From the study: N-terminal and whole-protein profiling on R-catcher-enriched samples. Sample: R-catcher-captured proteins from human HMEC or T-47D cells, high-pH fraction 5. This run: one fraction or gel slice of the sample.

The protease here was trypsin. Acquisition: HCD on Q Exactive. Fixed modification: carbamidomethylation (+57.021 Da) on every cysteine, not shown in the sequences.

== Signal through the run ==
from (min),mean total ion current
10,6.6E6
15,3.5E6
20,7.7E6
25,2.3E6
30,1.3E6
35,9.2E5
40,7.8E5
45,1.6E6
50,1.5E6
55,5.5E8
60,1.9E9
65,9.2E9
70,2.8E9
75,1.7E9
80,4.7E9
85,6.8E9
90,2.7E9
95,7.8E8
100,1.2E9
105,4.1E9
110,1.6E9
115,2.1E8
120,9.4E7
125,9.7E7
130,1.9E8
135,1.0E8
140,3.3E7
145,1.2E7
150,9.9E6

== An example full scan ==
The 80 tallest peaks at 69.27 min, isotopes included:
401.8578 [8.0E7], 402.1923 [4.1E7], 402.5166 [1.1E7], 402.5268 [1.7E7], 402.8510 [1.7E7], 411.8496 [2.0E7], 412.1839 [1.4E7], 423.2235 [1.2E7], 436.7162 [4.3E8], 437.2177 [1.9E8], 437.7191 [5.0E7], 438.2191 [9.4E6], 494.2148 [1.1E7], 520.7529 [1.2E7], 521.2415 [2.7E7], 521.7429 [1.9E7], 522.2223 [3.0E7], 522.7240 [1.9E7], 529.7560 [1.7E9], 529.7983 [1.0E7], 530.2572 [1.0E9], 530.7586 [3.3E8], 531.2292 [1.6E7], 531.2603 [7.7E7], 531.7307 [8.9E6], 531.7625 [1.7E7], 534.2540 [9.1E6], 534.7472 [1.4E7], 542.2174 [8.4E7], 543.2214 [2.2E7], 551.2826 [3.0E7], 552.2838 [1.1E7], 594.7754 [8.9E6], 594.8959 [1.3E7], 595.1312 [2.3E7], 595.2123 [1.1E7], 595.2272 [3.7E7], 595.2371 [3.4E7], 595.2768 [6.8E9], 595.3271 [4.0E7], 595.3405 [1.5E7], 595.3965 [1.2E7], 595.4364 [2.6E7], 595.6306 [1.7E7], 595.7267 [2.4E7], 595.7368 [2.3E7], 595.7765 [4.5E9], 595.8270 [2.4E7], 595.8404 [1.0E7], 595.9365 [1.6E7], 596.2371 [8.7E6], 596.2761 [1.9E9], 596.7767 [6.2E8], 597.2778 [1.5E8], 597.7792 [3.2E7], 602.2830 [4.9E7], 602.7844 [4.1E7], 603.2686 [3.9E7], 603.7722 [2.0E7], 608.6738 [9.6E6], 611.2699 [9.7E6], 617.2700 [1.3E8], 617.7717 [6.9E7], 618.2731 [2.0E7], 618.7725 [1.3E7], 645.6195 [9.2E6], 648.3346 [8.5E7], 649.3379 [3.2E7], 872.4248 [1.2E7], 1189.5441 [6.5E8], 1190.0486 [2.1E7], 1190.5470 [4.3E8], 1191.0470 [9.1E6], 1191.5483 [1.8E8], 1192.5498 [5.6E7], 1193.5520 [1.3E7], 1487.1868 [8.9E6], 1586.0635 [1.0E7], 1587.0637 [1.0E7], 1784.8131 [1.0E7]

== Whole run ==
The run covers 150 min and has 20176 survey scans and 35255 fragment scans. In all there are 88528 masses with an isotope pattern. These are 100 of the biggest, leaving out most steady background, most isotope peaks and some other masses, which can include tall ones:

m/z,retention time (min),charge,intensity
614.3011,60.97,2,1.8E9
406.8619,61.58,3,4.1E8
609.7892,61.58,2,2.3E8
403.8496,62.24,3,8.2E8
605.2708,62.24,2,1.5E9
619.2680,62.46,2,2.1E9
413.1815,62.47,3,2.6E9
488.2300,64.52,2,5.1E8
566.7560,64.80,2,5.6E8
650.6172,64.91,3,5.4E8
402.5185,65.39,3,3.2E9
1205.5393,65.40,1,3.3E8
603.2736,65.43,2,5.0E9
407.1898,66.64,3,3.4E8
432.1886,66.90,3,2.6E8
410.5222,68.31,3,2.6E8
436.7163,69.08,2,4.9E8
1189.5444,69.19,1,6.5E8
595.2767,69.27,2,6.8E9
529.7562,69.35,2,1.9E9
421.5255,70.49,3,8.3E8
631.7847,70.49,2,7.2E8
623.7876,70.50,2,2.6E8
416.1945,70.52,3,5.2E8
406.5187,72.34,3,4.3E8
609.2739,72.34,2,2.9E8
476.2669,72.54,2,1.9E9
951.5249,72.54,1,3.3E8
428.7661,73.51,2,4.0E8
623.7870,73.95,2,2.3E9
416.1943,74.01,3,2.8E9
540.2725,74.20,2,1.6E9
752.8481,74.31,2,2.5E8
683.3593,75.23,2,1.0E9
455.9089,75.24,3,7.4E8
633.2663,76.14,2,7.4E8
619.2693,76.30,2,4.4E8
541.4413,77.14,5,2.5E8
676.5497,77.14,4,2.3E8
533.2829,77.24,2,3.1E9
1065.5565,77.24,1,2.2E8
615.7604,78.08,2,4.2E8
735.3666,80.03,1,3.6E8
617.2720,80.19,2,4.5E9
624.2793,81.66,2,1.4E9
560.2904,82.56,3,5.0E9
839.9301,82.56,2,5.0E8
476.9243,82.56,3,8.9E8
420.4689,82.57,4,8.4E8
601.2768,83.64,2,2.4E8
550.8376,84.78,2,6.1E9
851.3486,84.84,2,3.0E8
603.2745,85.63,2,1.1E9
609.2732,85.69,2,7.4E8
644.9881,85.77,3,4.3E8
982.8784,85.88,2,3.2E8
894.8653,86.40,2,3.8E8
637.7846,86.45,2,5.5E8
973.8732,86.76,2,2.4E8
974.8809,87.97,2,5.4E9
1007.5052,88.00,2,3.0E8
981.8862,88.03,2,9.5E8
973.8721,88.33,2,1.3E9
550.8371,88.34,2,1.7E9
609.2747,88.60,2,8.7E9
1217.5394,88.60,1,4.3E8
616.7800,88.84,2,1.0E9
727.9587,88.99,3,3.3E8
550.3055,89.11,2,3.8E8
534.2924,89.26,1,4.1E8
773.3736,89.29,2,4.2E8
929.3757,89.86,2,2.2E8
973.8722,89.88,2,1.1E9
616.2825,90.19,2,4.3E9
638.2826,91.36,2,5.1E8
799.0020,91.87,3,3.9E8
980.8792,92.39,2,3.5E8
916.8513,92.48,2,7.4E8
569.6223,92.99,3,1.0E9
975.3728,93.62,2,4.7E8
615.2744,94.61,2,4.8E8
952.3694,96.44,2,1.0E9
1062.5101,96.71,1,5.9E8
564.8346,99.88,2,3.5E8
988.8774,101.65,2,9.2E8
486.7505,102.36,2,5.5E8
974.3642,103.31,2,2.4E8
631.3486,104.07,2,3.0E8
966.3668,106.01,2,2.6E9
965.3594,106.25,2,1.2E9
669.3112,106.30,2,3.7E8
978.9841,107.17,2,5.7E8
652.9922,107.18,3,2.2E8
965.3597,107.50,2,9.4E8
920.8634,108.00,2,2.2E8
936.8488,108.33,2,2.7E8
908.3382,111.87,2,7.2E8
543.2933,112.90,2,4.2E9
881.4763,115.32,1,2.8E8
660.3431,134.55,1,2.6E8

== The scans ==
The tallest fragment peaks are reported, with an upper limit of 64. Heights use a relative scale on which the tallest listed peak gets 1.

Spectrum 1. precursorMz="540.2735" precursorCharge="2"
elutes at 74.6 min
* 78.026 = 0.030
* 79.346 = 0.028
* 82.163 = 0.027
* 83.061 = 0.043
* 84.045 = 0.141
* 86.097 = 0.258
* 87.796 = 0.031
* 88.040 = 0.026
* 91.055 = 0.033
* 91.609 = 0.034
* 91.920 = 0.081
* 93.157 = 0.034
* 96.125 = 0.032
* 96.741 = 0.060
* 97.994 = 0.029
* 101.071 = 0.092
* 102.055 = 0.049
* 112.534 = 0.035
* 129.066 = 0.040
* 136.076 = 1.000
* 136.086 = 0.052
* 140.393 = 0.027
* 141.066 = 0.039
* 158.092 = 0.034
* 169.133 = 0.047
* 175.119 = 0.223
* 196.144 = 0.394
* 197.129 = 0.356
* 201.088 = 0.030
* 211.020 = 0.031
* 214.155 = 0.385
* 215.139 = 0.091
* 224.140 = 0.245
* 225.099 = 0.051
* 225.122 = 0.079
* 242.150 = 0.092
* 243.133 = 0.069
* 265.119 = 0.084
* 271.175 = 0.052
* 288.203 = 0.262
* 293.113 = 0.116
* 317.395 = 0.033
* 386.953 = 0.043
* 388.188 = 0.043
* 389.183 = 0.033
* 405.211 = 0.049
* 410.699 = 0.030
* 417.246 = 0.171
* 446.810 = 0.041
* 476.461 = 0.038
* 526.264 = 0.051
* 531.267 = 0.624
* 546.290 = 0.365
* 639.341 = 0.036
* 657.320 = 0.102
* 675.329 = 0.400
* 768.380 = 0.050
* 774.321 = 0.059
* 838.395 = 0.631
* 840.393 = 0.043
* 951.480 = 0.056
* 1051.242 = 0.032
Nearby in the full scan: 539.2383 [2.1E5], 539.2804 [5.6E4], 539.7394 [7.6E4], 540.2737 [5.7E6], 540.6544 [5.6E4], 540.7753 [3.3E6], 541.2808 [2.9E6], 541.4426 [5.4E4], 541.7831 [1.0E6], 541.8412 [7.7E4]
Top hit: QLYEEEIR
P(correct): 99%
Source protein: Keratin, type II cytoskeletal 8 (KRT8, P05787) (or a close relative)
Peak labels: 175.119 [y1] | 288.203 [y2] | 417.246 [y3] | 546.290 [y4] | 675.329 [y5] | 838.395 [y6] | 951.480 [y7] | 242.150 [b2] | 405.211 [b3] | 158.092 [y1-NH3] | 271.175 [y2-NH3] | 657.320 [y5-H2O] | 410.699 [y6-H2O²⁺] | 224.140 [b2-H2O] | 225.122 [b2-NH3] | 388.188 [b3-NH3] | 101.071 [a1] | 214.155 [a2] | 531.267 [precursor-H2O²⁺] | 215.139 [int(EI-CO)] | 243.133 [int(EI)] | 265.119 [int(YE-CO)] | 293.113 [int(YE)] | 84.045 [imm E-H2O] | 86.097 [imm L/I] | 102.055 [imm E] | 136.076 [imm Y]

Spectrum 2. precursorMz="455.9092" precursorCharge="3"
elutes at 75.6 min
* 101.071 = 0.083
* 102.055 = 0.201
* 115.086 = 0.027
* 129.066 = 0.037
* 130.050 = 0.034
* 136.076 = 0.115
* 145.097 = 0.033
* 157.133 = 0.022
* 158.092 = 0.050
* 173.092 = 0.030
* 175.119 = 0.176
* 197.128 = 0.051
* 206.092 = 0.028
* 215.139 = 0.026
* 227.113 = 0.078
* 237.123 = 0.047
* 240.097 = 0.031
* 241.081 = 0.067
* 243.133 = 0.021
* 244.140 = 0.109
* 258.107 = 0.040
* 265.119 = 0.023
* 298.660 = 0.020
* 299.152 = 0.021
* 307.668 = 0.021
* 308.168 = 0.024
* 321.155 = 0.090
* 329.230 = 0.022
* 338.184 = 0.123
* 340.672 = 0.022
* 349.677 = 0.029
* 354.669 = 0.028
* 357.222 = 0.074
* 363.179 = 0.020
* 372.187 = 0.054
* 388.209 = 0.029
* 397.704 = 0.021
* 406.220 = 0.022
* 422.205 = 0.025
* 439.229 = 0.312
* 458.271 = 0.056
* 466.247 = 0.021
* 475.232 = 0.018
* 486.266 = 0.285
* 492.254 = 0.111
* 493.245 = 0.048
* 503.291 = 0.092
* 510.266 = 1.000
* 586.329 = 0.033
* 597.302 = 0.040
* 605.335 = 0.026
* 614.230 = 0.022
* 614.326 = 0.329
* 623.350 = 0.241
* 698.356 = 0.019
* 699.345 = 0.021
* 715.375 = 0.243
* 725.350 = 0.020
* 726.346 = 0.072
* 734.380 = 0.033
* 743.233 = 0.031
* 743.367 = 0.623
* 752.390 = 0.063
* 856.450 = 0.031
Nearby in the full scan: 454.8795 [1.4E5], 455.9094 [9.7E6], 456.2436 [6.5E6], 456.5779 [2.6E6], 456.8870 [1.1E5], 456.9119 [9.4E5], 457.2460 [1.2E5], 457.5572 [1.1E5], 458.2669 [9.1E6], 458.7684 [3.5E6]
Top hit: SRLEQEIATYR
P(correct): 99%
Source protein: Keratin, type I cytoskeletal 19 (KRT19, P08727) (or a close relative)
Peak labels: 175.119 [y1] | 338.184 [y2] | 439.229 [y3] | 510.266 [y4] | 623.350 [y5] | 752.390 [y6] | 244.140 [b2] | 357.222 [b3] | 486.266 [b4] | 614.326 [b5] | 307.668 [b5²⁺] | 743.367 [b6] | 372.187 [b6²⁺] | 856.450 [b7] | 158.092 [y1-NH3] | 321.155 [y2-NH3] | 422.205 [y3-NH3] | 492.254 [y4-H2O] | 605.335 [y5-H2O] | 734.380 [y6-H2O] | 227.113 [b2-NH3] | 597.302 [b5-NH3] | 298.660 [b5-H2O²⁺] | 299.152 [b5-NH3²⁺] | 725.350 [b6-H2O] | 726.346 [b6-NH3] | 363.179 [b6-H2O²⁺] | 329.230 [a3] | 458.271 [a4] | 586.329 [a5] | 715.375 [a6] | 145.097 [int(AT-CO)] | 173.092 [int(AT)] | 215.139 [int(LE-CO)] | 237.123 [int(TY-CO)] | 240.097 [int(EQ-H2O)] | 243.133 [int(LE)] | 258.107 [int(EQ)] | 265.119 [int(TY)] | 101.071 [imm Q] | 102.055 [imm E] | 136.076 [imm Y]

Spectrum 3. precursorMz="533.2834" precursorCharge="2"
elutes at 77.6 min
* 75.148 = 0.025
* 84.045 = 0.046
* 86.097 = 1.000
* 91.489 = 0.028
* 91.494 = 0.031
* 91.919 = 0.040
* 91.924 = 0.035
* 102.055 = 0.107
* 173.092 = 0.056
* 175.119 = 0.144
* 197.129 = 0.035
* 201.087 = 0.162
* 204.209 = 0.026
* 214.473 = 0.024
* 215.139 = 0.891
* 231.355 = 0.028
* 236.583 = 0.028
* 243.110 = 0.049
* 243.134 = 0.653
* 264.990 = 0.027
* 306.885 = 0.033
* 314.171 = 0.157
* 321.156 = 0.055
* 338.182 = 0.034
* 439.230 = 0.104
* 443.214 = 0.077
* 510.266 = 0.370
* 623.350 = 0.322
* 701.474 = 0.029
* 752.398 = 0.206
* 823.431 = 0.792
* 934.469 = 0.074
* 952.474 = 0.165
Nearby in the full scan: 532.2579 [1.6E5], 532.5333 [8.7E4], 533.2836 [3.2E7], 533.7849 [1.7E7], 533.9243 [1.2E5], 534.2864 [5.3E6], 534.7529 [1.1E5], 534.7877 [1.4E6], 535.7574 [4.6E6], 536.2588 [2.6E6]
Top hit: LEAEIATYR
P(correct): 99%
Source protein: Keratin, type I cytoskeletal 18 (KRT18, P05783) (or a close relative)
Peak labels: 175.119 [y1] | 338.182 [y2] | 439.230 [y3] | 510.266 [y4] | 623.350 [y5] | 752.398 [y6] | 823.431 [y7] | 952.474 [y8] | 243.134 [b2] | 314.171 [b3] | 443.214 [b4] | 321.156 [y2-NH3] | 934.469 [y8-H2O] | 215.139 [a2] | 173.092 [int(AT)] | 201.087 [int(EA)] | 84.045 [imm E-H2O] | 86.097 [imm L/I] | 102.055 [imm E]

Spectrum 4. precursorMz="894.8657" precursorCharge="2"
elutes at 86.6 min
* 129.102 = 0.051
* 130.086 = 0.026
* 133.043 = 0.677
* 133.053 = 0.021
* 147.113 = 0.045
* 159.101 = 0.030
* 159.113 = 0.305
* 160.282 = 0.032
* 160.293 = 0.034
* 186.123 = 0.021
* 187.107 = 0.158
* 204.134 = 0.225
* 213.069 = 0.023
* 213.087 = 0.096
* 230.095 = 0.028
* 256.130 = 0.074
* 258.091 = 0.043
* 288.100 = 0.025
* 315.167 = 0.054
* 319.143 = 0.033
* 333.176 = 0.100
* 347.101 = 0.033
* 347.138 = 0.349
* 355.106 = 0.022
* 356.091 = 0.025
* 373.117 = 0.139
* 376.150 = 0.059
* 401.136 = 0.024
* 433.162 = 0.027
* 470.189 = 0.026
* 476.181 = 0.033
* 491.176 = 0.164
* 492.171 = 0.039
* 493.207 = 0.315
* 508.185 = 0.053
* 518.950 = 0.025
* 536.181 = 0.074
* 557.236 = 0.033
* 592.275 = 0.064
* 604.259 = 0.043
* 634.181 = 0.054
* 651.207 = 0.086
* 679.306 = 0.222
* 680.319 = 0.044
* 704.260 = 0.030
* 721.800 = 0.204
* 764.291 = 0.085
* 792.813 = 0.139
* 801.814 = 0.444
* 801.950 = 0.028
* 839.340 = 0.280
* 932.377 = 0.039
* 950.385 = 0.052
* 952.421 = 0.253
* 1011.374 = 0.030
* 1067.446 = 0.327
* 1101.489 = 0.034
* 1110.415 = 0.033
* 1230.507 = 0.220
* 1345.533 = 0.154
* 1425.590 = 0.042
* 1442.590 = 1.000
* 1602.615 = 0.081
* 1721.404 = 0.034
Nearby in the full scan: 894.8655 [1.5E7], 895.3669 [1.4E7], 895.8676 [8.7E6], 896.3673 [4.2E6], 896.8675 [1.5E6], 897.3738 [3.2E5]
Top hit: SVCPDYDLCSVCEGK
P(correct): 99%
Source protein: Sequestosome-1 (SQSTM1, Q13501)
Peak labels: 147.113 [y1] | 204.134 [y2] | 333.176 [y3] | 493.207 [y4] | 592.275 [y5] | 679.306 [y6] | 839.340 [y7] | 952.421 [y8] | 1067.446 [y9] | 1230.507 [y10] | 1345.533 [y11] | 1442.590 [y12] | 721.800 [y12²⁺] | 1602.615 [y13] | 801.814 [y13²⁺] | 187.107 [b2] | 347.138 [b3] | 950.385 [b8] | 1110.415 [b9] | 129.102 [y1-H2O] | 130.086 [y1-NH3] | 186.123 [y2-H2O] | 315.167 [y3-H2O] | 476.181 [y4-NH3] | 792.813 [y13-H2O²⁺] | 932.377 [b8-H2O] | 159.113 [a2] | 319.143 [a3] | 213.087 [int(PD)] | 230.095 [int(CP-CO)] | 258.091 [int(CP)] | 347.101 [int(CEG)] | 373.117 [int(CPD)] | 376.150 [int(PDY)] | 491.176 [int(PDYD)] | 536.181 [int(CPDY)] | 604.259 [int(PDYDL)] | 764.291 [int(PDYDLC)] | 133.043 [imm C(cam)]

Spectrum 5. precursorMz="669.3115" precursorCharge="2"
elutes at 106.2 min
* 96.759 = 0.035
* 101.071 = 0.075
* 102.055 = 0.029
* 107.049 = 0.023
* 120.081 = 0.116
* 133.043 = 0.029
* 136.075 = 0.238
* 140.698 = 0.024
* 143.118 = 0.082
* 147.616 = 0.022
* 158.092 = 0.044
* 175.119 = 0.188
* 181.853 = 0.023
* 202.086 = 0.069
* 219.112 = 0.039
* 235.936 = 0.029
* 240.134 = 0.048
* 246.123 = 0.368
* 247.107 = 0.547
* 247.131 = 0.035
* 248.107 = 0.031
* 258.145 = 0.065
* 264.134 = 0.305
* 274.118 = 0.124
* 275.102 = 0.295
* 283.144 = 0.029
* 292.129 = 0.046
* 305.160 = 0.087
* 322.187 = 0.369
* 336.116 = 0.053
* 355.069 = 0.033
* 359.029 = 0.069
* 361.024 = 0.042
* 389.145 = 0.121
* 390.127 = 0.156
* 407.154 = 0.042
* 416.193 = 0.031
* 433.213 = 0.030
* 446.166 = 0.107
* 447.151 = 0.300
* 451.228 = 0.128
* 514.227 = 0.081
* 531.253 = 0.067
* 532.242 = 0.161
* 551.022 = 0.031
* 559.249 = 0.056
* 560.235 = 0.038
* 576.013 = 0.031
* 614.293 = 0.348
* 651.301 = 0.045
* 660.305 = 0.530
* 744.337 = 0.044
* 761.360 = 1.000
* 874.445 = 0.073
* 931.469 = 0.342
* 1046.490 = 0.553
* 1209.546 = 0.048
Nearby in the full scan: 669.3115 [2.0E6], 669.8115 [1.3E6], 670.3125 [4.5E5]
Top hit: QYDGIFYEFR
P(correct): 99%
Source protein: Protein NipSnap homolog 3A (NIPSNAP3A, Q9UFN0)
Peak labels: 175.119 [y1] | 322.187 [y2] | 451.228 [y3] | 614.293 [y4] | 761.360 [y5] | 874.445 [y6] | 931.469 [y7] | 1046.490 [y8] | 1209.546 [y9] | 292.129 [b2] | 407.154 [b3] | 158.092 [y1-NH3] | 305.160 [y2-NH3] | 744.337 [y5-NH3] | 274.118 [b2-H2O] | 275.102 [b2-NH3] | 389.145 [b3-H2O] | 390.127 [b3-NH3] | 446.166 [b4-H2O] | 447.151 [b4-NH3] | 559.249 [b5-H2O] | 560.235 [b5-NH3] | 101.071 [a1] | 264.134 [a2] | 660.305 [precursor-H2O²⁺] | 336.116 [int(YDG)] | 102.055 [imm E] | 120.081 [imm F] | 136.075 [imm Y]

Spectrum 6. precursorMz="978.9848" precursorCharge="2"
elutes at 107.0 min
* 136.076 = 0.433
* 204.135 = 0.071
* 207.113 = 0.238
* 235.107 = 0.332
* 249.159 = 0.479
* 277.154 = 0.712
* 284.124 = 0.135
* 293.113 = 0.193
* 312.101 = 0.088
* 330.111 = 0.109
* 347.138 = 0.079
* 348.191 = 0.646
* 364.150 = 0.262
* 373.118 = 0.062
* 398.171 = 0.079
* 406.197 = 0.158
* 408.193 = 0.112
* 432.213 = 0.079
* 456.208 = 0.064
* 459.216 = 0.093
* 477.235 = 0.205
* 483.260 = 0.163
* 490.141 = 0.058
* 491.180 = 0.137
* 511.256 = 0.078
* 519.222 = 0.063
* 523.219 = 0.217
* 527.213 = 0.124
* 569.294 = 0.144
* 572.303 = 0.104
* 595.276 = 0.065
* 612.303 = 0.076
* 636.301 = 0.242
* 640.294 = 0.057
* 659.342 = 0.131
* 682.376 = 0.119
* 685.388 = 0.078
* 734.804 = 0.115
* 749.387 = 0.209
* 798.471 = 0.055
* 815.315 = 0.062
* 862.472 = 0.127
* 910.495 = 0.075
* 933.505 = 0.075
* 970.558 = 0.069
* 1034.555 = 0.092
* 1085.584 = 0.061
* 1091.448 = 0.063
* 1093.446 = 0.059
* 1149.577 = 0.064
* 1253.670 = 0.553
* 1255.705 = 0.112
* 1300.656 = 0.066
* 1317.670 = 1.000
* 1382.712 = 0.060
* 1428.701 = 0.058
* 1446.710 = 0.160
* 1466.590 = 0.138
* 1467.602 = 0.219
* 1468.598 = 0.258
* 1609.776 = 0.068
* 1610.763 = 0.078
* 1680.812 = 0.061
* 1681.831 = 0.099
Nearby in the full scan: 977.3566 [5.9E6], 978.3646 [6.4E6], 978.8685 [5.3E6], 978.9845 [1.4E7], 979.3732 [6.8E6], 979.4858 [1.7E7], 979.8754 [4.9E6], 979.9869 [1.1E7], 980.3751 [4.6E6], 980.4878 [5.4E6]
Top hit: LYAYEPADTALLLDNM[Oxidation]K
P(correct): 99%
Source protein: Anterior gradient protein 2 homolog (AGR2, O95994)
Peak labels: 408.193 [y3] | 523.219 [y4] | 636.301 [y5] | 749.387 [y6] | 862.472 [y7] | 933.505 [y8] | 1034.555 [y9] | 1149.577 [y10] | 1317.670 [y12] | 659.342 [y12²⁺] | 1446.710 [y13] | 1609.776 [y14] | 1680.812 [y15] | 277.154 [b2] | 348.191 [b3] | 511.256 [b4] | 640.294 [b5] | 459.216 [y4-CH4SO] | 572.303 [y5-CH4SO] | 685.388 [y6-CH4SO] | 798.471 [y7-CH4SO] | 970.558 [y9-CH4SO] | 1085.584 [y10-CH4SO] | 1253.670 [y12-CH4SO] | 1300.656 [y12-NH3] | 1382.712 [y13-CH4SO] | 1428.701 [y13-H2O] | 249.159 [a2] | 483.260 [a4] | 612.303 [a5] | 207.113 [int(YA-CO)] | 235.107 [int(YA)] | 284.124 [int(PAD)] | 293.113 [int(YE)] | 364.150 [int(AYE)] | 398.171 [int(YAY)] | 456.208 [int(PADTA)] | 527.213 [int(YAYE)] | 569.294 [int(PADTAL)] | 136.076 [imm Y]

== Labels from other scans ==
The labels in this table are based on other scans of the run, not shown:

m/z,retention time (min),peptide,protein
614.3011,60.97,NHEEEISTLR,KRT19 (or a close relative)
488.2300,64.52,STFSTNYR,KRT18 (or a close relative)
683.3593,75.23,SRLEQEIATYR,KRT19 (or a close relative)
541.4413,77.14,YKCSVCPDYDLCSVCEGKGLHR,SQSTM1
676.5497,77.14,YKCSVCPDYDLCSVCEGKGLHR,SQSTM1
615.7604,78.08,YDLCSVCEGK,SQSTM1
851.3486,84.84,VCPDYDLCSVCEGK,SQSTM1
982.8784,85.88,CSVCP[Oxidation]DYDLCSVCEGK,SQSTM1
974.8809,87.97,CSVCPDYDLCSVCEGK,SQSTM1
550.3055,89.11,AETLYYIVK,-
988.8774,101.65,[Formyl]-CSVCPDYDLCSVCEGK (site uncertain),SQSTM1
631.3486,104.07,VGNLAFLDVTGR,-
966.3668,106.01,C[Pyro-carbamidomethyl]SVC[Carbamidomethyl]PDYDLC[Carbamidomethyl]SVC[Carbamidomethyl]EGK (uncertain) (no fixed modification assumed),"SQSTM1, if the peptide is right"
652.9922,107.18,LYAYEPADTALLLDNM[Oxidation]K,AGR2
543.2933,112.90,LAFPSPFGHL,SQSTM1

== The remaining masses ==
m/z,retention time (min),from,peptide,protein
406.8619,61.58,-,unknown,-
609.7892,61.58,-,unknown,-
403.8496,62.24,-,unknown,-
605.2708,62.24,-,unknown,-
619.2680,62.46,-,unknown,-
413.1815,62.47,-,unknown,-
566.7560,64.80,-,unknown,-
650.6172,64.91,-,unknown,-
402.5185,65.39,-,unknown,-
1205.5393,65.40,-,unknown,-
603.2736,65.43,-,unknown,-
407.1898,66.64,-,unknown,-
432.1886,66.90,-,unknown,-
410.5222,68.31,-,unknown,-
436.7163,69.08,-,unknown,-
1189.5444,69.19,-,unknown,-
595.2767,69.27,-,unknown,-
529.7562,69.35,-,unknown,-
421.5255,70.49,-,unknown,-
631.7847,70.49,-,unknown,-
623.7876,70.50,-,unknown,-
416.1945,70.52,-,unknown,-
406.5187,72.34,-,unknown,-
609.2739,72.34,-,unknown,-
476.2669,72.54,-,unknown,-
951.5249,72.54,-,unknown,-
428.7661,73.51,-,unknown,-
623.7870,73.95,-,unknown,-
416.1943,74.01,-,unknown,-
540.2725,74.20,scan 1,QLYEEEIR,KRT8 (or a close relative)
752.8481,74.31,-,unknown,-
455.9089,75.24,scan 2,SRLEQEIATYR,KRT19 (or a close relative)
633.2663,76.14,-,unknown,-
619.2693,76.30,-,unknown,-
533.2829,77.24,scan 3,LEAEIATYR,KRT18 (or a close relative)
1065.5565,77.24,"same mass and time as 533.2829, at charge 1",LEAEIATYR,KRT18 (or a close relative)
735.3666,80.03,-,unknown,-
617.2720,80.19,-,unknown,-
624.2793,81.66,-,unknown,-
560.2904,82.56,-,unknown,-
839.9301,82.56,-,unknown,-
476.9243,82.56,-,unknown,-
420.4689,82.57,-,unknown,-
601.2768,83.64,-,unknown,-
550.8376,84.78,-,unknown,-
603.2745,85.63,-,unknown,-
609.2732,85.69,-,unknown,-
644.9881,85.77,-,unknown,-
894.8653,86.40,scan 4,SVCPDYDLCSVCEGK,SQSTM1
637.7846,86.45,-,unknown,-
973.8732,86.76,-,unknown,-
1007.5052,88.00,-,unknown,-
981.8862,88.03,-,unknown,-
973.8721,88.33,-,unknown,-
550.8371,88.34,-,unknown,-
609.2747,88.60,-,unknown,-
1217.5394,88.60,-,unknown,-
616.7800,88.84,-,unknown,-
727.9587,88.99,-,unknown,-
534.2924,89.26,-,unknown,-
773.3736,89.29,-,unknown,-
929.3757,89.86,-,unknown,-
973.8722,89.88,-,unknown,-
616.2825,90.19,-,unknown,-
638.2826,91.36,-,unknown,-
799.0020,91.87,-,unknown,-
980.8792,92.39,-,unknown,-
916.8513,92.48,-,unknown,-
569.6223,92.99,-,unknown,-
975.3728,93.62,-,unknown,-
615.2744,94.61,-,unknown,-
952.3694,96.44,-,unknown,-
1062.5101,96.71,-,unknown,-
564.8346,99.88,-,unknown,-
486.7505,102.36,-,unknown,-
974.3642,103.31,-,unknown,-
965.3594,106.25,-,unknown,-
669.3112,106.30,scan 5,QYDGIFYEFR,NIPSNAP3A
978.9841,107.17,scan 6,LYAYEPADTALLLDNM[Oxidation]K,AGR2
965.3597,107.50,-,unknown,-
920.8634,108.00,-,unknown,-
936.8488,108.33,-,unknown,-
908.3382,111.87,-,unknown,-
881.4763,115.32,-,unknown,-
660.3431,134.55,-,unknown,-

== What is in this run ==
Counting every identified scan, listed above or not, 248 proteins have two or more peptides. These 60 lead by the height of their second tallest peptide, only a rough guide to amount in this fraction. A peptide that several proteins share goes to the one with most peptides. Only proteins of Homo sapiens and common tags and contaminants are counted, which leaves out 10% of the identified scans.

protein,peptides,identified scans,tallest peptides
"Sequestosome-1 (SQSTM1, Q13501)",20,205,5.4E9 4.2E9 4.2E8
"Keratin, type I cytoskeletal 19 (KRT19, P08727)",26,56,1.8E9 1.0E9 1.0E8
"Keratin, type I cytoskeletal 18 (KRT18, P05783)",14,33,3.1E9 5.1E8 5.7E7
"Keratin, type II cytoskeletal 8 (KRT8, P05787)",33,63,1.6E9 1.0E8 1.0E8
"Heat shock 70 kDa protein 1A (HSPA1A, P0DMV8)",10,18,1.5E8 1.0E8 3.9E7
"Endoplasmic reticulum chaperone BiP (HSPA5, P11021)",7,14,1.7E8 1.0E8 7.9E7
"Keratin, type II cytoskeletal 1 (KRT1, P04264), a common contaminant",7,14,8.6E7 7.9E7 3.8E7
"Heat shock cognate 71 kDa protein (HSPA8, P11142)",14,22,1.6E8 4.6E7 4.6E7
"Anterior gradient protein 2 homolog (AGR2, O95994)",9,19,5.7E8 4.1E7 2.5E7
"Ferrochelatase, mitochondrial (FECH, P22830)",5,10,6.3E7 3.5E7 1.4E7
"Stress-70 protein, mitochondrial (HSPA9, P38646)",3,5,6.4E7 3.1E7 2.1E5
"Heterogeneous nuclear ribonucleoprotein M (HNRNPM, P52272)",4,12,5.2E7 3.0E7 1.8E7
"Small ribosomal subunit protein uS7m (MRPS7, Q9Y2R9)",3,5,2.9E7 2.7E7 7.0E6
"Acetyl-CoA carboxylase 1 (ACACA, Q13085)",12,15,4.3E7 2.4E7 1.6E7
"Peptidyl-prolyl cis-trans isomerase FKBP10 (FKBP10, Q96AY3)",3,5,2.4E7 1.9E7 9.5E6
"Actin, cytoplasmic 1 (ACTB, P60709)",3,4,2.1E7 1.8E7 7.8E5
"Tubulin beta-4B chain (TUBB4B, P68371) (or a close relative)",6,18,4.8E7 1.7E7 9.7E6
"Palmitoyl-protein thioesterase ABHD10, mitochondrial (ABHD10, Q9NUJ1)",4,7,7.1E7 1.5E7 2.1E6
"Streptavidin (P22629, Streptomyces avidinii), a common contaminant",2,8,6.4E7 1.3E7
"2-oxoadipate dehydrogenase complex component E1 (DHTKD1, Q96HY7)",4,7,3.4E7 1.3E7 1.2E6
"Methylcrotonoyl-CoA carboxylase beta chain, mitochondrial (MCCC2, Q9HCC0)",9,12,1.1E8 1.2E7 3.4E6
"Keratin, type II cytoskeletal 7 (KRT7, P08729)",3,4,2.4E7 1.2E7 4.9E5
"Pyruvate carboxylase, mitochondrial (PC, P11498)",4,7,1.7E7 1.1E7 8.5E5
"Short/branched chain specific acyl-CoA dehydrogenase, mitochondrial (ACADSB, P45954)",2,4,4.6E7 1.1E7
"Glutamate dehydrogenase 1, mitochondrial (GLUD1, P00367)",7,13,1.3E7 9.8E6 9.4E6
"Large ribosomal subunit protein mL37 (MRPL37, Q9BZE1)",2,2,9.5E6 9.0E6
"Mitochondrial-processing peptidase subunit alpha (PMPCA, Q10713)",4,7,1.9E7 8.4E6 8.4E6
"Keratin, type II cytoskeletal 5 (KRT5, P13647), a common contaminant",5,5,6.2E7 7.9E6 2.6E6
"Septin-2 (SEPTIN2, Q15019)",2,2,9.3E6 7.1E6
"Desmoplakin (DSP, P15924)",12,15,7.0E6 7.0E6 5.8E6
"Lon protease homolog, mitochondrial (LONP1, P36776)",4,8,1.1E7 7.0E6 3.3E6
"Protein NipSnap homolog 1 (NIPSNAP1, Q9BPW8)",3,3,1.9E7 7.0E6 2.4E6
"Small ribosomal subunit protein uS4 (RPS9, P46781)",3,3,7.0E6 6.5E6 5.1E6
"Transferrin receptor protein 1 (TFRC, P02786)",5,5,1.0E7 6.2E6 5.1E6
"BAG family molecular chaperone regulator 3 (BAG3, O95817)",5,8,1.2E7 5.9E6 5.6E6
"Neuroblast differentiation-associated protein AHNAK (AHNAK, Q09666)",8,10,5.9E6 5.7E6 2.9E6
"Pyruvate kinase PKM (PKM, P14618)",7,10,4.5E7 5.7E6 3.0E6
"Proteasome subunit beta type-1 (PSMB1, P20618)",2,2,1.0E7 5.5E6
"Large ribosomal subunit protein mL44 (MRPL44, Q9H9J2)",4,5,1.0E7 5.4E6 1.6E6
"Structural maintenance of chromosomes protein 2 (SMC2, O95347)",5,6,5.4E6 5.1E6 3.1E6
"Keratin, type I cytoskeletal 9 (KRT9, P35527), a common contaminant",2,6,4.3E7 5.1E6
"Serpin H1 (SERPINH1, P50454)",3,6,2.1E7 4.9E6 2.1E6
"Small ribosomal subunit protein RACK1 (RACK1, P63244)",3,4,8.5E6 4.8E6 3.5E5
"Prelamin-A/C (LMNA, P02545)",5,6,6.6E6 4.7E6 4.1E6
"RCC1-like G exchanging factor-like protein (RCC1L, Q96I51)",2,3,9.5E6 4.2E6
"Angiomotin-like protein 2 (AMOTL2, Q9Y2J4)",4,4,8.8E6 4.1E6 1.3E6
"Eukaryotic translation initiation factor 4 gamma 1 (EIF4G1, Q04637)",3,4,7.0E6 4.0E6 3.2E6
"Y-box-binding protein 1 (YBX1, P67809)",2,3,8.1E6 4.0E6
"Heat shock protein beta-8 (HSPB8, Q9UJY1)",2,3,6.9E6 3.8E6
"Cell cycle and apoptosis regulator protein 2 (CCAR2, Q8N163)",2,3,7.2E6 3.8E6
"Histone-binding protein RBBP7 (RBBP7, Q16576)",2,3,4.0E6 3.7E6
"Hypoxia-inducible factor 1-alpha (HIF1A, Q16665)",3,3,1.1E7 3.6E6 2.2E6
"RuvB-like 1 (RUVBL1, Q9Y265)",2,2,1.0E7 3.6E6
"Laminin subunit beta-2 (LAMB2, P55268)",5,6,4.1E6 3.5E6 1.8E6
"Glutathione S-transferase LANCL1 (LANCL1, O43813)",3,3,2.8E7 3.4E6 7.4E5
"Src substrate cortactin (CTTN, Q14247)",2,2,5.5E6 3.4E6
"Fatty acid synthase (FASN, P49327)",6,6,3.5E6 3.0E6 2.9E6
"Protein-L-isoaspartate(D-aspartate) O-methyltransferase (PCMT1, P22061)",4,5,4.7E6 3.0E6 7.4E5
"Plectin (PLEC, Q15149)",10,10,3.2E6 2.9E6 2.9E6
"Ubiquitin carboxyl-terminal hydrolase 7 (USP7, Q93009)",7,7,9.3E6 2.9E6 2.4E6